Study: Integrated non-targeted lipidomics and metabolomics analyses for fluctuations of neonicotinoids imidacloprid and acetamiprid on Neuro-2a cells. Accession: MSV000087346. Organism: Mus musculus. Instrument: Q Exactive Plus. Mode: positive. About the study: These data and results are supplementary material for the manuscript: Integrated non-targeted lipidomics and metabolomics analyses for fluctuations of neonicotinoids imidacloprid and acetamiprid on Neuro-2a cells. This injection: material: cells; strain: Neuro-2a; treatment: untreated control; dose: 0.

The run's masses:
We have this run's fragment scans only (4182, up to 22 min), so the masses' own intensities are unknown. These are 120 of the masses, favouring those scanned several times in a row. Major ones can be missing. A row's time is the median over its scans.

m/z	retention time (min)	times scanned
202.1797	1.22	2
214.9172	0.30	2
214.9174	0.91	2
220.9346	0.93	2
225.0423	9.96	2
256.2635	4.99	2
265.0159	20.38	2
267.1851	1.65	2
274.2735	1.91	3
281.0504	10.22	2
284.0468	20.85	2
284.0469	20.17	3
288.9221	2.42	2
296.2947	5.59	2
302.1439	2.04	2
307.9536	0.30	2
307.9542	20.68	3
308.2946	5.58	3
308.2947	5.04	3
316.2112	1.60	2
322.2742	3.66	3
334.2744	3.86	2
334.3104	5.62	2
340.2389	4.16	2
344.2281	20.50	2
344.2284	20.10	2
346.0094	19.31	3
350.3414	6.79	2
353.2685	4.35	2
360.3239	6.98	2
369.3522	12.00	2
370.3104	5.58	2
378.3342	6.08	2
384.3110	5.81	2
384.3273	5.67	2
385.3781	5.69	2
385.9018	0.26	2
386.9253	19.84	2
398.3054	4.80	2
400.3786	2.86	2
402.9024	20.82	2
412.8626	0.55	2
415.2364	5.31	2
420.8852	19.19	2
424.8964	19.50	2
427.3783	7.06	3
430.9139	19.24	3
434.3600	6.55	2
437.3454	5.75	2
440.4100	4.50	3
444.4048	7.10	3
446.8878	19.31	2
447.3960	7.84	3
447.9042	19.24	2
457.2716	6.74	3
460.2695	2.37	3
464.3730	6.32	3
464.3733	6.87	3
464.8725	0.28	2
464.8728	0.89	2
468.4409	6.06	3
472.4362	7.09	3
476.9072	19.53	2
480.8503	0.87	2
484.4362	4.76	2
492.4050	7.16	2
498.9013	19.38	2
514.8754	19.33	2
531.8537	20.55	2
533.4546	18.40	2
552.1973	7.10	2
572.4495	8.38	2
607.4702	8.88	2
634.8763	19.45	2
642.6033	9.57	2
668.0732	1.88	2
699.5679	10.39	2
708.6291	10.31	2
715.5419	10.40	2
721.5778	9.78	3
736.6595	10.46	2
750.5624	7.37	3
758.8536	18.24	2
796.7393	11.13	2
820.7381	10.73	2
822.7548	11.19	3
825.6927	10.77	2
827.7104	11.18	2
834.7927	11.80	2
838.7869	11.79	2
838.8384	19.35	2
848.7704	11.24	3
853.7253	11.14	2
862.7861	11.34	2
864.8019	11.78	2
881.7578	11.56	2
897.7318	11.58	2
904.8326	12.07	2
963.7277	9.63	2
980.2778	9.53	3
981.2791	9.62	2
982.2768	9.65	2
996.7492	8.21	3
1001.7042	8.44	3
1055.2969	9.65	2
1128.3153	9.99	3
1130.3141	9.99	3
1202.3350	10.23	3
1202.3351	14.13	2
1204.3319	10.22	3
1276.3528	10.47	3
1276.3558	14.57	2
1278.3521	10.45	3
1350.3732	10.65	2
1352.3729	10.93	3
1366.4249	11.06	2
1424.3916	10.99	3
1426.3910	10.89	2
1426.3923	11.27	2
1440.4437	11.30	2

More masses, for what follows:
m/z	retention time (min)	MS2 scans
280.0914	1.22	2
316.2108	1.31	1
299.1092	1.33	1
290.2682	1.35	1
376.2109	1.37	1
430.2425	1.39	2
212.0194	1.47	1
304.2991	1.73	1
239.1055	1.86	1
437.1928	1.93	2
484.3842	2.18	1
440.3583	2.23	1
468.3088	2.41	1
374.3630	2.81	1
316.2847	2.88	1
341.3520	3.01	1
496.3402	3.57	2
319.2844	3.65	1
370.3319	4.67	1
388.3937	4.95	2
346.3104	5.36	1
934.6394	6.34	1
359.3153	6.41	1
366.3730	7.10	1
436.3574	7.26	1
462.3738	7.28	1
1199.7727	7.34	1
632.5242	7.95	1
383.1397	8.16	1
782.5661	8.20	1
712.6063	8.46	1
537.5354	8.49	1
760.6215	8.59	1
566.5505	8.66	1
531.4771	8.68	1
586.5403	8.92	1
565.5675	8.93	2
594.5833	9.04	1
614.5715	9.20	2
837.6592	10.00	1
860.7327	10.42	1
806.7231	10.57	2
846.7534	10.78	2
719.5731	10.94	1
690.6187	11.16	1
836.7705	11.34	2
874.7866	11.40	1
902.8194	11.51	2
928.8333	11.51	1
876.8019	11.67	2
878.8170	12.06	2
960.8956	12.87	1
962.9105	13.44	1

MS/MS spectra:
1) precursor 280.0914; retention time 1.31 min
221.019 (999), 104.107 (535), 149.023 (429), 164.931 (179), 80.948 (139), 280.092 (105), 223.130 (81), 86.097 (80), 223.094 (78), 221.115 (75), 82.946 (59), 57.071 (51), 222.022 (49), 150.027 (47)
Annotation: Glycero-3-phosphocholine, C[N+](C)(C)CCOP(=O)([O-])OCC(O)CO or a close isomer (C8H20NO6P, [M+Na]+). Estimated probability 0.94. Likely class: Glycerophospholipids.
Chance of each structure for C8H20NO6P [M+Na]+:
  Glycero-3-phosphocholine, C[N+](C)(C)CCOP(=O)([O-])OCC(O)CO 44%
  beta-glycerylphosphocholine, C[N+](C)(C)CCOP(=O)([O-])OC(CO)CO 4%
  not listed 52%
Fragment ions:
  m/z 280.092 C8H20NNaO6P+ precursor
  m/z 221.019 C5H11NaO6P+ (C3H9N lost)
  m/z 104.107 C5H14NO+
  m/z 86.097 C5H12N+
  m/z 57.071 C4H9+

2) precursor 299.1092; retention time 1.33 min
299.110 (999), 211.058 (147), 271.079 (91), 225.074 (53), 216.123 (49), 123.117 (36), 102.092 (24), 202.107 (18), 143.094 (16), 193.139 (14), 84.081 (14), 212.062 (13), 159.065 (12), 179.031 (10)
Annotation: Tentatively Triethyl citrate, CCOC(=O)CC(O)(CC(=O)OCC)C(=O)OCC (C12H20O7, [M+Na]+). Estimated probability 0.65.
Chance of each structure for C12H20O7 [M+Na]+:
  Triethyl citrate, CCOC(=O)CC(O)(CC(=O)OCC)C(=O)OCC 65%
  CCOC(=O)C(O)C1CCC(C(O)C(=O)OCC)O1 6%
  diethyl 3-hydroxy-3-(2-methoxyacetyl)pentanedioate, CCOC(=O)CC(O)(CC(=O)OCC)C(=O)COC 5%
  not listed 24%
Fragment ions:
  m/z 299.110 C12H20NaO7+ precursor
  m/z 271.079 C10H16NaO7+ (C2H4 lost)
  m/z 225.074 C9H14NaO5+ (C3H6O2 lost)
  m/z 211.058 C8H12NaO5+ (C4H8O2 lost)
  m/z 179.031 C7H8NaO4+
  m/z 159.065 C7H11O4+

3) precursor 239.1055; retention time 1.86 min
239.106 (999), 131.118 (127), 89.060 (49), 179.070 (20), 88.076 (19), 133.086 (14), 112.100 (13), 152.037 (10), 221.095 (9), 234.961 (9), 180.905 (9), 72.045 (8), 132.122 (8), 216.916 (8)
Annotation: Tentatively 4-(2-Hydroxyethyl)-1-piperazineethanesulfonic acid, O=S(=O)(O)CCN1CCN(CCO)CC1 (C8H18N2O4S, [M+H]+). Estimated probability 0.68.
Chance of each structure for C8H18N2O4S [M+H]+:
  4-(2-Hydroxyethyl)-1-piperazineethanesulfonic acid, O=S(=O)(O)CCN1CCN(CCO)CC1 68%
  not listed 32%
Fragment ions:
  m/z 239.106 C8H19N2O4S+ precursor
  m/z 152.037 C4H10NO3S+ (C4H9NO lost)
  m/z 133.086 C6H13O3+
  m/z 131.118 C6H15N2O+
  m/z 89.060 C4H9O2+
  m/z 88.076 C4H10NO+
  m/z 72.045 C3H6NO+

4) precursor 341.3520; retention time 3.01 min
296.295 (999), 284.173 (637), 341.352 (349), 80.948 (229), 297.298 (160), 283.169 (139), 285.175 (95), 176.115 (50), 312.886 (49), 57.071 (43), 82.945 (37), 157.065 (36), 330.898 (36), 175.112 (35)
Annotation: Tentatively N-[3-(dimethylamino)propyl]hexadecanamide, CCCCCCCCCCCCCCCC(=O)NCCCN(C)C or a related isomer (C21H44N2O, [M+H]+).

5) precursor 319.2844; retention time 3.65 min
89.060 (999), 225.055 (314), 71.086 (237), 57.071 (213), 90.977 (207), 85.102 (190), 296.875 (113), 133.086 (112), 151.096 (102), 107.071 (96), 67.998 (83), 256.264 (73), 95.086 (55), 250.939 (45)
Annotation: Tentatively Triethylene Glycol Monododecyl Ether, CCCCCCCCCCCCOCCOCCOCCO or a related isomer (C18H38O4, [M+H]+). Estimated probability 0.59.
Fragment ions:
  m/z 151.096 C6H15O4+
  m/z 107.071 C4H11O3+
  m/z 95.086 C7H11+
  m/z 85.102 C6H13+
  m/z 71.086 C5H11+
  m/z 57.071 C4H9+

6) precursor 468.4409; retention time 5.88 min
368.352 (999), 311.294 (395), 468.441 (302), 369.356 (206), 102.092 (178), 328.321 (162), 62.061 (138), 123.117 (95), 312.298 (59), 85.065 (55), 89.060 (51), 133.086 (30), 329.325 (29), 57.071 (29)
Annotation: [M+H]+ of C29H57NO3; probably CCCCCCCCCCCCCCCCCC(=O)OCCN1C(C)(C)CC(O)CC1(C)C or a near isomer. Estimated probability 0.70.
Fragment ions:
  m/z 468.441 C29H58NO3+ precursor
  m/z 368.352 C23H46NO2+
  m/z 328.321 C20H42NO2+
  m/z 311.294 C20H39O2+
  m/z 102.092 C5H12NO+
  m/z 85.065 C5H9O+
  m/z 62.061 C2H8NO+

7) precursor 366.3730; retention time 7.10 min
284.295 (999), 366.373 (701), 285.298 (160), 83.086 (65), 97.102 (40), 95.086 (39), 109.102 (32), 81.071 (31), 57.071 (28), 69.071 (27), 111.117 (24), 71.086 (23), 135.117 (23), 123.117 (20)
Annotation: Tentatively N-cyclohexyloctadecanamide, CCCCCCCCCCCCCCCCCC(=O)NC1CCCCC1 or a related isomer (C24H47NO, [M+H]+). Estimated probability 0.63.
Fragment ions:
  m/z 366.373 C24H48NO+ precursor
  m/z 284.295 C18H38NO+ (C6H10 lost)
  m/z 97.102 C7H13+
  m/z 83.086 C6H11+

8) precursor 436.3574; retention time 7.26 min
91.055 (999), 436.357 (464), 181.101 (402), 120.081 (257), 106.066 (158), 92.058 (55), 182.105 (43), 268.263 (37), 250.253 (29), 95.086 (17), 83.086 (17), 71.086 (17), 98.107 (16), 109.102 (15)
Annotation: Tentatively N,N-dibenzylhexadecanamide, CCCCCCCCCCCCCCCC(=O)N(Cc1ccccc1)Cc1ccccc1 or a related isomer (C30H45NO, [M+H]+). Estimated probability 0.67.
Fragment ions:
  m/z 436.357 C30H46NO+ precursor
  m/z 181.101 C14H13+
  m/z 120.081 C8H10N+
  m/z 106.066 C7H8N+
  m/z 91.055 C7H7+

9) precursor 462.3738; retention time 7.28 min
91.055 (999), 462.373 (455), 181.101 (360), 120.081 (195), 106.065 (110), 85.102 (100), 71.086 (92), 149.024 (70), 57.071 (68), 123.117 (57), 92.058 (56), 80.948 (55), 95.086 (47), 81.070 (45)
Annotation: A weak lead: FA 18:1 amide of dibenzylamine, C32H47NO, [M+H]+. Estimated probability 0.65.
Fragment ions:
  m/z 462.373 C32H48NO+ precursor
  m/z 181.101 C14H13+
  m/z 120.081 C8H10N+
  m/z 106.065 C7H8N+
  m/z 95.086 C7H11+
  m/z 91.055 C7H7+
  m/z 85.102 C6H13+
  m/z 81.070 C6H9+
  m/z 71.086 C5H11+
  m/z 57.071 C4H9+

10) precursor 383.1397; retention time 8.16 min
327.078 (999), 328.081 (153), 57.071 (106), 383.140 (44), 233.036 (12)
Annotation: Tentatively (2-tert-butylphenyl) diphenyl phosphate, CC(C)(C)c1ccccc1OP(=O)(Oc1ccccc1)Oc1ccccc1 or a related isomer (C22H23O4P, [M+H]+). Estimated probability 0.51.
Chance of each structure for C22H23O4P [M+H]+:
  (2-tert-butylphenyl) diphenyl phosphate, CC(C)(C)c1ccccc1OP(=O)(Oc1ccccc1)Oc1ccccc1 31%
  (4-tert-butylphenyl) diphenyl phosphate, CC(C)(C)c1ccc(OP(=O)(Oc2ccccc2)Oc2ccccc2)cc1 22%
  not listed 47%
Fragment ions:
  m/z 383.140 C22H24O4P+ precursor
  m/z 327.078 C18H16O4P+ (C4H8 lost)
  m/z 57.071 C4H9+

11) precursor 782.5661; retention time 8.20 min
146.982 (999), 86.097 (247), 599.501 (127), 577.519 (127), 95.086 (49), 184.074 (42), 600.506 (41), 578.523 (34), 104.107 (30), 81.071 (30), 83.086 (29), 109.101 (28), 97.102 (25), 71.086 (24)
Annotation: [M+Na]+ of PC 34:1, C42H82NO8P. Estimated probability 0.93.
Fragment ions:
  m/z 599.501 C37H68NaO4+
  m/z 146.982 C2H5NaO4P+
  m/z 95.086 C7H11+
  m/z 86.097 C5H12N+

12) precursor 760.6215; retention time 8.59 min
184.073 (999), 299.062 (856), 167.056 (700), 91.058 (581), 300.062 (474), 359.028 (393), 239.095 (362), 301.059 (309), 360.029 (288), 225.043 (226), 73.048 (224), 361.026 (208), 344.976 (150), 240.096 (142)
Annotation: [M+H]+ of PC O-35:1, C43H86NO7P (rule-based lipid annotation). Only the total of carbons and double bonds is known.
Fragment ions:
  m/z 184.073 C5H15NO4P+

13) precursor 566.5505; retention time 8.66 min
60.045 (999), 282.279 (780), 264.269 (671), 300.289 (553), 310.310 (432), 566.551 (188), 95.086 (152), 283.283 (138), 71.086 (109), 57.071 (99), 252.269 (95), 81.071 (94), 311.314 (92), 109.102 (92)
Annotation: Level 3: Cer 18:1;O2/18:0 | C36H71NO3 | [M+H]+. Double-bond positions are not determined.
Fragment ions:
  m/z 566.551 C36H72NO3+ precursor
  m/z 300.289 C18H38NO2+
  m/z 282.279 C18H36NO+
  m/z 264.269 C18H34N+
  m/z 252.269 C17H34N+
  m/z 109.102 C8H13+
  m/z 95.086 C7H11+
  m/z 81.071 C6H9+
  m/z 71.086 C5H11+
  m/z 60.045 C2H6NO+
  m/z 57.071 C4H9+

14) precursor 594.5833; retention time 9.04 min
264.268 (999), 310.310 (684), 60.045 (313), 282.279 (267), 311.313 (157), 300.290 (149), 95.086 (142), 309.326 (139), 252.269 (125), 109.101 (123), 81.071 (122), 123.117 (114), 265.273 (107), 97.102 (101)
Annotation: Fragments are those of a ceramide. Mass fits Cer 18:1;O2/20:0, C38H75NO3, as [M+H]+. Double-bond positions are not determined.
Fragment ions:
  m/z 300.290 C18H38NO2+
  m/z 282.279 C18H36NO+
  m/z 264.268 C18H34N+
  m/z 252.269 C17H34N+
  m/z 109.101 C8H13+
  m/z 97.102 C7H13+
  m/z 95.086 C7H11+
  m/z 81.071 C6H9+
  m/z 60.045 C2H6NO+

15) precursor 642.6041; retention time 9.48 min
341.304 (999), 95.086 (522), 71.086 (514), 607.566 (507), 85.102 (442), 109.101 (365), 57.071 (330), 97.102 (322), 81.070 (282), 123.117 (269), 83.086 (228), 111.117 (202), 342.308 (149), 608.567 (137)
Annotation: diacylglycerol; DG 18:0_18:0; C39H76O5; [M+NH4]+.
Fragment ions:
  m/z 607.566 C39H75O4+ (H2O + NH3 lost)
  m/z 111.117 C8H15+
  m/z 109.101 C8H13+
  m/z 97.102 C7H13+
  m/z 95.086 C7H11+
  m/z 85.102 C6H13+
  m/z 83.086 C6H11+
  m/z 81.070 C6H9+
  m/z 71.086 C5H11+
  m/z 57.071 C4H9+

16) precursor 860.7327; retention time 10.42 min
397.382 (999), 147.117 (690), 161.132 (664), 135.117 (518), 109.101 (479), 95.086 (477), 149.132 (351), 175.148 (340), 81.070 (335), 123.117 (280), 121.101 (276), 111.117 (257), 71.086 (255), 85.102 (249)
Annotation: CCCCCCCCCCCCCCCCCC(=O)OCC1OC(OC2CCC3(C)C(=CCC4C3CCC3(C)C(C(C)CCC(CC)C(C)C)CCC43)C2)C(O)C(O)C1O or a close isomer (C53H94O7, [M+NH4]+). Estimated probability 0.91.
Fragment ions:
  m/z 397.382 C29H49+
  m/z 175.148 C13H19+
  m/z 161.132 C12H17+
  m/z 149.132 C11H17+
  m/z 147.117 C11H15+
  m/z 135.117 C10H15+
  m/z 121.101 C9H13+
  m/z 111.117 C8H15+
  m/z 109.101 C8H13+
  m/z 95.086 C7H11+
  m/z 85.102 C6H13+
  m/z 81.070 C6H9+
  m/z 71.086 C5H11+

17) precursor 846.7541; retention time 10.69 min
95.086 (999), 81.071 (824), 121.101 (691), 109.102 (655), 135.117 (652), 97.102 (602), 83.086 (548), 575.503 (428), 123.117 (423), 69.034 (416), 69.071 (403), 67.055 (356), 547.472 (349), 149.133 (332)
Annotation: triacylglycerol; TG 50:3; C53H96O6; [M+NH4]+.
Fragment ions:
  m/z 575.503 C37H67O4+
  m/z 547.472 C35H63O4+
  m/z 149.133 C11H17+
  m/z 135.117 C10H15+
  m/z 121.101 C9H13+
  m/z 109.102 C8H13+
  m/z 97.102 C7H13+
  m/z 95.086 C7H11+
  m/z 83.086 C6H11+
  m/z 81.071 C6H9+
  m/z 69.071 C5H9+
  m/z 69.034 C4H5O+
  m/z 67.055 C5H7+

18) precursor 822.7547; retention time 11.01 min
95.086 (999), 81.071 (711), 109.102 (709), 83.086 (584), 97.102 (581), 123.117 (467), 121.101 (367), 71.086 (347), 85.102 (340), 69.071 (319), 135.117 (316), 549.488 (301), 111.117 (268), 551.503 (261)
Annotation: Level 3: TG 48:1 | C51H96O6 | [M+NH4]+. Sum composition; the individual chains are not resolved.
Fragment ions:
  m/z 551.503 C35H67O4+
  m/z 549.488 C35H65O4+
  m/z 135.117 C10H15+
  m/z 121.101 C9H13+
  m/z 111.117 C8H15+
  m/z 109.102 C8H13+
  m/z 97.102 C7H13+
  m/z 95.086 C7H11+
  m/z 85.102 C6H13+
  m/z 83.086 C6H11+
  m/z 81.071 C6H9+
  m/z 71.086 C5H11+
  m/z 69.071 C5H9+

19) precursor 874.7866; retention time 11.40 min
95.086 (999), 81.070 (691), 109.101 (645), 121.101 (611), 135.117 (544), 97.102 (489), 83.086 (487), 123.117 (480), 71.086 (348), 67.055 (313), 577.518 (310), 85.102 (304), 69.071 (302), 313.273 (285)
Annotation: [M+NH4]+ of TG 52:3, C55H100O6 (rule-based lipid annotation).
Fragment ions:
  m/z 135.117 C10H15+
  m/z 121.101 C9H13+
  m/z 109.101 C8H13+
  m/z 97.102 C7H13+
  m/z 95.086 C7H11+
  m/z 85.102 C6H13+
  m/z 83.086 C6H11+
  m/z 81.070 C6H9+
  m/z 71.086 C5H11+
  m/z 69.071 C5H9+
  m/z 67.055 C5H7+

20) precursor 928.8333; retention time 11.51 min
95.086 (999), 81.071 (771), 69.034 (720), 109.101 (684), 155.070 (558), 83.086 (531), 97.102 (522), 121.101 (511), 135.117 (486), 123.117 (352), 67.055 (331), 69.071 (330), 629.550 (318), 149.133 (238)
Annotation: triacylglycerol; TG 56:4; C59H106O6; [M+NH4]+. Sum composition; the individual chains are not resolved.
Fragment ions:
  m/z 629.550 C41H73O4+
  m/z 155.070 C8H11O3+
  m/z 149.133 C11H17+
  m/z 135.117 C10H15+
  m/z 121.101 C9H13+
  m/z 109.101 C8H13+
  m/z 97.102 C7H13+
  m/z 95.086 C7H11+
  m/z 83.086 C6H11+
  m/z 81.071 C6H9+
  m/z 69.071 C5H9+
  m/z 69.034 C4H5O+
  m/z 67.055 C5H7+

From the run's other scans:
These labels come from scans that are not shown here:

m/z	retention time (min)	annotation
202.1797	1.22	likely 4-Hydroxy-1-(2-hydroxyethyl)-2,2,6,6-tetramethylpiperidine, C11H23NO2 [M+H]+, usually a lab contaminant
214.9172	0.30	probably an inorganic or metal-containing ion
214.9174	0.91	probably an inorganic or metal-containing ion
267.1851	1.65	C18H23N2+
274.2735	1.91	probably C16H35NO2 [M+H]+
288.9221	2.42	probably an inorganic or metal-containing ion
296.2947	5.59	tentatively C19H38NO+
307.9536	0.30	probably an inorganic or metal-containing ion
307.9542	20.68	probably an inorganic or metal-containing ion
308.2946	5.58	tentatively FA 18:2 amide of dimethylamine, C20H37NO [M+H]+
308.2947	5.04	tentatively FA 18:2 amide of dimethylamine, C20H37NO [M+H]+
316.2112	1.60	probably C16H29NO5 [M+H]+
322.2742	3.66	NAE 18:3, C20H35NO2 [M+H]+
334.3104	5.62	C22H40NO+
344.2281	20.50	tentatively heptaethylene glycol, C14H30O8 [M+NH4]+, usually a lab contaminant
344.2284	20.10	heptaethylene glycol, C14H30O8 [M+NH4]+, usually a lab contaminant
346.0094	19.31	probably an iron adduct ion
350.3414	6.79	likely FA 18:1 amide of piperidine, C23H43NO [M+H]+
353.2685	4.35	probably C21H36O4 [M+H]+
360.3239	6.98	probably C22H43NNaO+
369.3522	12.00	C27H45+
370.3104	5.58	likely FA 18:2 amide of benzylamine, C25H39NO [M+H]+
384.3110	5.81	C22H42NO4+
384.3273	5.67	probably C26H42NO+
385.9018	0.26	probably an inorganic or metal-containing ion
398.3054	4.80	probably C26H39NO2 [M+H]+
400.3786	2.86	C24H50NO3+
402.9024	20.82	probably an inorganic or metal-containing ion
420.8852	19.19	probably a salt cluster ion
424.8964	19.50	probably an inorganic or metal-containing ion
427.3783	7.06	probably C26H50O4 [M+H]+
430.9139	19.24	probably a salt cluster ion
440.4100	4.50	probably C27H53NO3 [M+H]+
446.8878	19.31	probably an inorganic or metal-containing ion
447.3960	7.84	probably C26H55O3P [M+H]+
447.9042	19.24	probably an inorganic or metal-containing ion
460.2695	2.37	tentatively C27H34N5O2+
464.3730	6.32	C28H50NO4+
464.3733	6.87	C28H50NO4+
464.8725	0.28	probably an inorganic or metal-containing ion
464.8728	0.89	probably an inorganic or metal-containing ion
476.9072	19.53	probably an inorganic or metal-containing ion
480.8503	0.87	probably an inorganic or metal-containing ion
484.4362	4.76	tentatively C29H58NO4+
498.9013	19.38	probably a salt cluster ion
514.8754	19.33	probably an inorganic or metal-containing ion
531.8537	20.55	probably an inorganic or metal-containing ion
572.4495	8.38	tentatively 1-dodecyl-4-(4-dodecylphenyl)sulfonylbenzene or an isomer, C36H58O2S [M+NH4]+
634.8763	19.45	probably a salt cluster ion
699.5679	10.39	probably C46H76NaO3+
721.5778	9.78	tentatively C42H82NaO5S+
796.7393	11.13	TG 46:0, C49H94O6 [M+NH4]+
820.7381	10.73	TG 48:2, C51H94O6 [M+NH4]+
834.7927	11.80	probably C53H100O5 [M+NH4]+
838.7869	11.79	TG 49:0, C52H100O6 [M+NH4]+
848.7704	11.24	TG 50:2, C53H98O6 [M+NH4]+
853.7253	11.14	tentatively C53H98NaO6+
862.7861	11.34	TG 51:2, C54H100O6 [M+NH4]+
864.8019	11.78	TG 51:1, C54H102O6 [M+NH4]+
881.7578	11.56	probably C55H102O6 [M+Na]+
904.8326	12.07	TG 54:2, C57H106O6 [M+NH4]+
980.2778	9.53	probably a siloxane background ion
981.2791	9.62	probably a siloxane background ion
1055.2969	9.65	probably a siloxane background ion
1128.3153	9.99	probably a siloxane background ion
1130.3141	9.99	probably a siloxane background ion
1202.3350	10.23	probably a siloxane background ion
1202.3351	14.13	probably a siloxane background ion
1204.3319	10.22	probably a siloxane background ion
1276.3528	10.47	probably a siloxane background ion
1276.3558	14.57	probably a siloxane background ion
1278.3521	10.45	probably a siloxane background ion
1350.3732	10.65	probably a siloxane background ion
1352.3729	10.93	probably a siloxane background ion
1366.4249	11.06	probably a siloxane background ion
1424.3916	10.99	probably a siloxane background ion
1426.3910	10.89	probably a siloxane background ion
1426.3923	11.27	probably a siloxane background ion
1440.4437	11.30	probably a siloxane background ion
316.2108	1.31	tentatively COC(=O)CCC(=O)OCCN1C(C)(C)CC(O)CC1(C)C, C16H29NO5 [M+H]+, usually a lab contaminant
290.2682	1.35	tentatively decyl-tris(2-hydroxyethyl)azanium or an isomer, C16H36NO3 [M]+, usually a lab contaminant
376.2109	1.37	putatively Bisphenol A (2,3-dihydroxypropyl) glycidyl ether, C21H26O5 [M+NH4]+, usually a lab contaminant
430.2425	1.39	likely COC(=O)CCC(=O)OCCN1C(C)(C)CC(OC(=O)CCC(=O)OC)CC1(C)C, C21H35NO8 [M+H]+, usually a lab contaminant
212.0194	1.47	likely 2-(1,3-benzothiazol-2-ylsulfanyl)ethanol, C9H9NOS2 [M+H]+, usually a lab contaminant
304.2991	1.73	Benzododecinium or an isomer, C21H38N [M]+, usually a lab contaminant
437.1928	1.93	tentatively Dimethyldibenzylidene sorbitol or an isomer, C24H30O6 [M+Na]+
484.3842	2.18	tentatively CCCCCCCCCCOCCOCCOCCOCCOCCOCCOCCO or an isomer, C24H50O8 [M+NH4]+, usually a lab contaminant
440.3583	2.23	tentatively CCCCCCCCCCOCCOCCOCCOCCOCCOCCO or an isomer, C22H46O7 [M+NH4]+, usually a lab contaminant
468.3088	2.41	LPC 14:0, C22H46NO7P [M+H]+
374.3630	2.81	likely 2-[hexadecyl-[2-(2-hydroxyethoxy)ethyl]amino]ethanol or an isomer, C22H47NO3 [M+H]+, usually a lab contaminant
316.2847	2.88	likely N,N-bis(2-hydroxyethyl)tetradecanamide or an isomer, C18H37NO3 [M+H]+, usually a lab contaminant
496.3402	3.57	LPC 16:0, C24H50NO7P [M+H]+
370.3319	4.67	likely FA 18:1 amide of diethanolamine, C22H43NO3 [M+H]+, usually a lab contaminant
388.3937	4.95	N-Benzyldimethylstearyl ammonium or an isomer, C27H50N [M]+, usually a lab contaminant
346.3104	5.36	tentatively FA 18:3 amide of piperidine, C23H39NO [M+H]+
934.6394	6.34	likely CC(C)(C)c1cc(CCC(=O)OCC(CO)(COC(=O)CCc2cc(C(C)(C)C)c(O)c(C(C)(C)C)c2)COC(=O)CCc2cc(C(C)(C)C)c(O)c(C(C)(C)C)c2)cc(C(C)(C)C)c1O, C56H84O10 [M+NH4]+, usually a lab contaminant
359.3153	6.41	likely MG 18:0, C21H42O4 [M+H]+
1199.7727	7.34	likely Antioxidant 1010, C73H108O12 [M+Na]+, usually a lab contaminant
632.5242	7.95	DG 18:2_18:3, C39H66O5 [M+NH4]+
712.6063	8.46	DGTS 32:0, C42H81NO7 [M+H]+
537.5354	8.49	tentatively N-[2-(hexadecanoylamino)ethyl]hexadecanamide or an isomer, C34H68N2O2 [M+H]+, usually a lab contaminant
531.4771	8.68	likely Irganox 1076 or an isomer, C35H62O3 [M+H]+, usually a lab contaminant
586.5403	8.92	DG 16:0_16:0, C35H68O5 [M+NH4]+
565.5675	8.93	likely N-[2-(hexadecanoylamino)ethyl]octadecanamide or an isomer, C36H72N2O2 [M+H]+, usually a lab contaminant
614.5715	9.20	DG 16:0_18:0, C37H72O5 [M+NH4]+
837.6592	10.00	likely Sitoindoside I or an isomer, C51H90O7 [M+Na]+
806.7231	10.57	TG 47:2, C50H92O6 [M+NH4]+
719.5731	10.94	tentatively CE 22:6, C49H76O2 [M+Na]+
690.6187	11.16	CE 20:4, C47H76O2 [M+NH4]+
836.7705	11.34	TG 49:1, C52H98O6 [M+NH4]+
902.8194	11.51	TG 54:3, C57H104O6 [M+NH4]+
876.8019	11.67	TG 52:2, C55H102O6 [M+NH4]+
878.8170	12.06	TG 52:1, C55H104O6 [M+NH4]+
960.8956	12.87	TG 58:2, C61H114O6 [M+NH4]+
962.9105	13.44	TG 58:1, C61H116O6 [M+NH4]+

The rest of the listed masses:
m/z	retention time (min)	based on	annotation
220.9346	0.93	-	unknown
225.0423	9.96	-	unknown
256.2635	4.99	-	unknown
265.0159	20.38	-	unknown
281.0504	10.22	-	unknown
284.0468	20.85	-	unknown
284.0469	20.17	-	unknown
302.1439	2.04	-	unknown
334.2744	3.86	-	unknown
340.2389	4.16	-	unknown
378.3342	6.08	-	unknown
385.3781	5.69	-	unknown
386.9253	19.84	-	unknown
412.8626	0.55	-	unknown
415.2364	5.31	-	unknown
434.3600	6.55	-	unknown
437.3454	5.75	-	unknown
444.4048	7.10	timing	probably [M+NH4]+ of the molecule that gives 427.3783 (C26H50O4)
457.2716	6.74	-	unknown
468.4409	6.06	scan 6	likely CCCCCCCCCCCCCCCCCC(=O)OCCN1C(C)(C)CC(O)CC1(C)C or an isomer, C29H57NO3 [M+H]+, usually a lab contaminant
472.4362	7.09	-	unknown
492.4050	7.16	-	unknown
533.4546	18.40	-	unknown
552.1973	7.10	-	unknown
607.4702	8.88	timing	probably [M+K]+ of the molecule that gives 586.5403 (DG 16:0_16:0)
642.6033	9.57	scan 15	DG 18:0_18:0, C39H76O5 [M+NH4]+
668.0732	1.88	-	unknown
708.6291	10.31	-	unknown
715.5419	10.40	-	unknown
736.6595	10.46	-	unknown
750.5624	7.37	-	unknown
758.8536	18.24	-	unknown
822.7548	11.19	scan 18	TG 48:1, C51H96O6 [M+NH4]+
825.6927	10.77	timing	probably [M+Na]+ of the molecule that gives 820.7381 (TG 48:2)
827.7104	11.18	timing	probably [M+Na]+ of the molecule that gives 822.7548 (TG 48:1)
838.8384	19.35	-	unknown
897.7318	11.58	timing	probably [M+K]+ of the molecule that gives 881.7578 (C55H102O6)
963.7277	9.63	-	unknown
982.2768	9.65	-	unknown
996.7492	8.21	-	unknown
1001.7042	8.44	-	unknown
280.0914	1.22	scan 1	Glycero-3-phosphocholine or an isomer, C8H20NO6P [M+Na]+
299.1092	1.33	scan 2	tentatively Triethyl citrate, C12H20O7 [M+Na]+, usually a lab contaminant
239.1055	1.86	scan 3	tentatively 4-(2-Hydroxyethyl)-1-piperazineethanesulfonic acid, C8H18N2O4S [M+H]+, usually a lab contaminant
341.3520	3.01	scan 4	tentatively N-[3-(dimethylamino)propyl]hexadecanamide or an isomer, C21H44N2O [M+H]+, usually a lab contaminant
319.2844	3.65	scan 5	tentatively Triethylene Glycol Monododecyl Ether or an isomer, C18H38O4 [M+H]+, usually a lab contaminant
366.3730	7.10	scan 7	tentatively N-cyclohexyloctadecanamide or an isomer, C24H47NO [M+H]+, usually a lab contaminant
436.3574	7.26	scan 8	tentatively N,N-dibenzylhexadecanamide or an isomer, C30H45NO [M+H]+, usually a lab contaminant
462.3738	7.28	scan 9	tentatively FA 18:1 amide of dibenzylamine, C32H47NO [M+H]+, usually a lab contaminant
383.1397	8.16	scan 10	tentatively (2-tert-butylphenyl) diphenyl phosphate or an isomer, C22H23O4P [M+H]+, usually a lab contaminant
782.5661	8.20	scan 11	PC 34:1, C42H82NO8P [M+Na]+
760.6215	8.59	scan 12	PC O-35:1, C43H86NO7P [M+H]+
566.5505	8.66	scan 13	Cer 18:1;O2/18:0, C36H71NO3 [M+H]+
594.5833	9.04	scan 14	Cer 18:1;O2/20:0, C38H75NO3 [M+H]+
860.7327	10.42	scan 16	CCCCCCCCCCCCCCCCCC(=O)OCC1OC(OC2CCC3(C)C(=CCC4C3CCC3(C)C(C(C)CCC(CC)C(C)C)CCC43)C2)C(O)C(O)C1O or an isomer, C53H94O7 [M+NH4]+
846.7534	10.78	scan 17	TG 50:3, C53H96O6 [M+NH4]+
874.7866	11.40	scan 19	TG 52:3, C55H100O6 [M+NH4]+
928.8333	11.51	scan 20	TG 56:4, C59H106O6 [M+NH4]+

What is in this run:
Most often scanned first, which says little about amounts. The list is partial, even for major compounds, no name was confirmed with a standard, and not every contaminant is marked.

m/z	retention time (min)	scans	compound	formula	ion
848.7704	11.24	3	TG 50:2	C53H98O6	[M+NH4]+
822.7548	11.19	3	TG 48:1	C51H96O6	[M+NH4]+
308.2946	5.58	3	tentatively FA 18:2 amide of dimethylamine	C20H37NO	[M+H]+
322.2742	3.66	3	NAE 18:3	C20H35NO2	[M+H]+
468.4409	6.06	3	likely CCCCCCCCCCCCCCCCCC(=O)OCCN1C(C)(C)CC(O)CC1(C)C or an isomer, usually a lab contaminant	C29H57NO3	[M+H]+
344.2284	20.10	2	heptaethylene glycol, usually a lab contaminant	C14H30O8	[M+NH4]+
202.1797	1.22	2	likely 4-Hydroxy-1-(2-hydroxyethyl)-2,2,6,6-tetramethylpiperidine, usually a lab contaminant	C11H23NO2	[M+H]+
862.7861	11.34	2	TG 51:2	C54H100O6	[M+NH4]+
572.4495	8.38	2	tentatively 1-dodecyl-4-(4-dodecylphenyl)sulfonylbenzene or an isomer	C36H58O2S	[M+NH4]+
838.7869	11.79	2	TG 49:0	C52H100O6	[M+NH4]+
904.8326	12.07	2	TG 54:2	C57H106O6	[M+NH4]+
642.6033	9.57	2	DG 18:0_18:0	C39H76O5	[M+NH4]+
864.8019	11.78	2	TG 51:1	C54H102O6	[M+NH4]+
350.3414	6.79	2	likely FA 18:1 amide of piperidine	C23H43NO	[M+H]+
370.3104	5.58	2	likely FA 18:2 amide of benzylamine	C25H39NO	[M+H]+
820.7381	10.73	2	TG 48:2	C51H94O6	[M+NH4]+
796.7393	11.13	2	TG 46:0	C49H94O6	[M+NH4]+
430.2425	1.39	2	likely COC(=O)CCC(=O)OCCN1C(C)(C)CC(OC(=O)CCC(=O)OC)CC1(C)C, usually a lab contaminant	C21H35NO8	[M+H]+
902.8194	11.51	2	TG 54:3	C57H104O6	[M+NH4]+
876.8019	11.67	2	TG 52:2	C55H102O6	[M+NH4]+
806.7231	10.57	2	TG 47:2	C50H92O6	[M+NH4]+
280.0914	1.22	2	Glycero-3-phosphocholine or an isomer	C8H20NO6P	[M+Na]+
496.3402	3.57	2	LPC 16:0	C24H50NO7P	[M+H]+
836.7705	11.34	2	TG 49:1	C52H98O6	[M+NH4]+
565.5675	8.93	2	likely N-[2-(hexadecanoylamino)ethyl]octadecanamide or an isomer, usually a lab contaminant	C36H72N2O2	[M+H]+
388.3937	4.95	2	N-Benzyldimethylstearyl ammonium or an isomer, usually a lab contaminant	C27H50N	[M]+
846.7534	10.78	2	TG 50:3	C53H96O6	[M+NH4]+
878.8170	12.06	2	TG 52:1	C55H104O6	[M+NH4]+
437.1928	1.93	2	tentatively Dimethyldibenzylidene sorbitol or an isomer	C24H30O6	[M+Na]+
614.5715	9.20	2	DG 16:0_18:0	C37H72O5	[M+NH4]+
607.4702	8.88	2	DG 16:0_16:0	C35H68O5	probably [M+K]+
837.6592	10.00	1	likely Sitoindoside I or an isomer	C51H90O7	[M+Na]+
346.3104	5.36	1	tentatively FA 18:3 amide of piperidine	C23H39NO	[M+H]+
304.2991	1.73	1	Benzododecinium or an isomer, usually a lab contaminant	C21H38N	[M]+
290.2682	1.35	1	tentatively decyl-tris(2-hydroxyethyl)azanium or an isomer, usually a lab contaminant	C16H36NO3	[M]+
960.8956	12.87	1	TG 58:2	C61H114O6	[M+NH4]+
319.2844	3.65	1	tentatively Triethylene Glycol Monododecyl Ether or an isomer, usually a lab contaminant	C18H38O4	[M+H]+
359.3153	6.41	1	likely MG 18:0	C21H42O4	[M+H]+
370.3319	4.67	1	likely FA 18:1 amide of diethanolamine, usually a lab contaminant	C22H43NO3	[M+H]+
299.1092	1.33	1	tentatively Triethyl citrate, usually a lab contaminant	C12H20O7	[M+Na]+
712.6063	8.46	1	DGTS 32:0	C42H81NO7	[M+H]+
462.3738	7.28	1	tentatively FA 18:1 amide of dibenzylamine, usually a lab contaminant	C32H47NO	[M+H]+
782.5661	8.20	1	PC 34:1	C42H82NO8P	[M+Na]+
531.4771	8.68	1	likely Irganox 1076 or an isomer, usually a lab contaminant	C35H62O3	[M+H]+
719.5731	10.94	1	tentatively CE 22:6	C49H76O2	[M+Na]+
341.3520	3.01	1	tentatively N-[3-(dimethylamino)propyl]hexadecanamide or an isomer, usually a lab contaminant	C21H44N2O	[M+H]+
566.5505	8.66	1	Cer 18:1;O2/18:0	C36H71NO3	[M+H]+
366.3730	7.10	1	tentatively N-cyclohexyloctadecanamide or an isomer, usually a lab contaminant	C24H47NO	[M+H]+
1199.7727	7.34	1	likely Antioxidant 1010, usually a lab contaminant	C73H108O12	[M+Na]+
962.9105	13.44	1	TG 58:1	C61H116O6	[M+NH4]+
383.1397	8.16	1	tentatively (2-tert-butylphenyl) diphenyl phosphate or an isomer, usually a lab contaminant	C22H23O4P	[M+H]+
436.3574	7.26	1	tentatively N,N-dibenzylhexadecanamide or an isomer, usually a lab contaminant	C30H45NO	[M+H]+
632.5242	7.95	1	DG 18:2_18:3	C39H66O5	[M+NH4]+
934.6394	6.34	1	likely CC(C)(C)c1cc(CCC(=O)OCC(CO)(COC(=O)CCc2cc(C(C)(C)C)c(O)c(C(C)(C)C)c2)COC(=O)CCc2cc(C(C)(C)C)c(O)c(C(C)(C)C)c2)cc(C(C)(C)C)c1O, usually a lab contaminant	C56H84O10	[M+NH4]+
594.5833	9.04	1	Cer 18:1;O2/20:0	C38H75NO3	[M+H]+
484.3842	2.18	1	tentatively CCCCCCCCCCOCCOCCOCCOCCOCCOCCOCCO or an isomer, usually a lab contaminant	C24H50O8	[M+NH4]+
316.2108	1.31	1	tentatively COC(=O)CCC(=O)OCCN1C(C)(C)CC(O)CC1(C)C, usually a lab contaminant	C16H29NO5	[M+H]+
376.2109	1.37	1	putatively Bisphenol A (2,3-dihydroxypropyl) glycidyl ether, usually a lab contaminant	C21H26O5	[M+NH4]+
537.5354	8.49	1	tentatively N-[2-(hexadecanoylamino)ethyl]hexadecanamide or an isomer, usually a lab contaminant	C34H68N2O2	[M+H]+
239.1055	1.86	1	tentatively 4-(2-Hydroxyethyl)-1-piperazineethanesulfonic acid, usually a lab contaminant	C8H18N2O4S	[M+H]+
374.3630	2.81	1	likely 2-[hexadecyl-[2-(2-hydroxyethoxy)ethyl]amino]ethanol or an isomer, usually a lab contaminant	C22H47NO3	[M+H]+
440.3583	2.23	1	tentatively CCCCCCCCCCOCCOCCOCCOCCOCCOCCO or an isomer, usually a lab contaminant	C22H46O7	[M+NH4]+
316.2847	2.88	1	likely N,N-bis(2-hydroxyethyl)tetradecanamide or an isomer, usually a lab contaminant	C18H37NO3	[M+H]+
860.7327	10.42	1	CCCCCCCCCCCCCCCCCC(=O)OCC1OC(OC2CCC3(C)C(=CCC4C3CCC3(C)C(C(C)CCC(CC)C(C)C)CCC43)C2)C(O)C(O)C1O or an isomer	C53H94O7	[M+NH4]+
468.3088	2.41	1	LPC 14:0	C22H46NO7P	[M+H]+
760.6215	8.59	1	PC O-35:1	C43H86NO7P	[M+H]+
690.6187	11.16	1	CE 20:4	C47H76O2	[M+NH4]+
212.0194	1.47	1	likely 2-(1,3-benzothiazol-2-ylsulfanyl)ethanol, usually a lab contaminant	C9H9NOS2	[M+H]+
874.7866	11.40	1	TG 52:3	C55H100O6	[M+NH4]+
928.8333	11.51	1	TG 56:4	C59H106O6	[M+NH4]+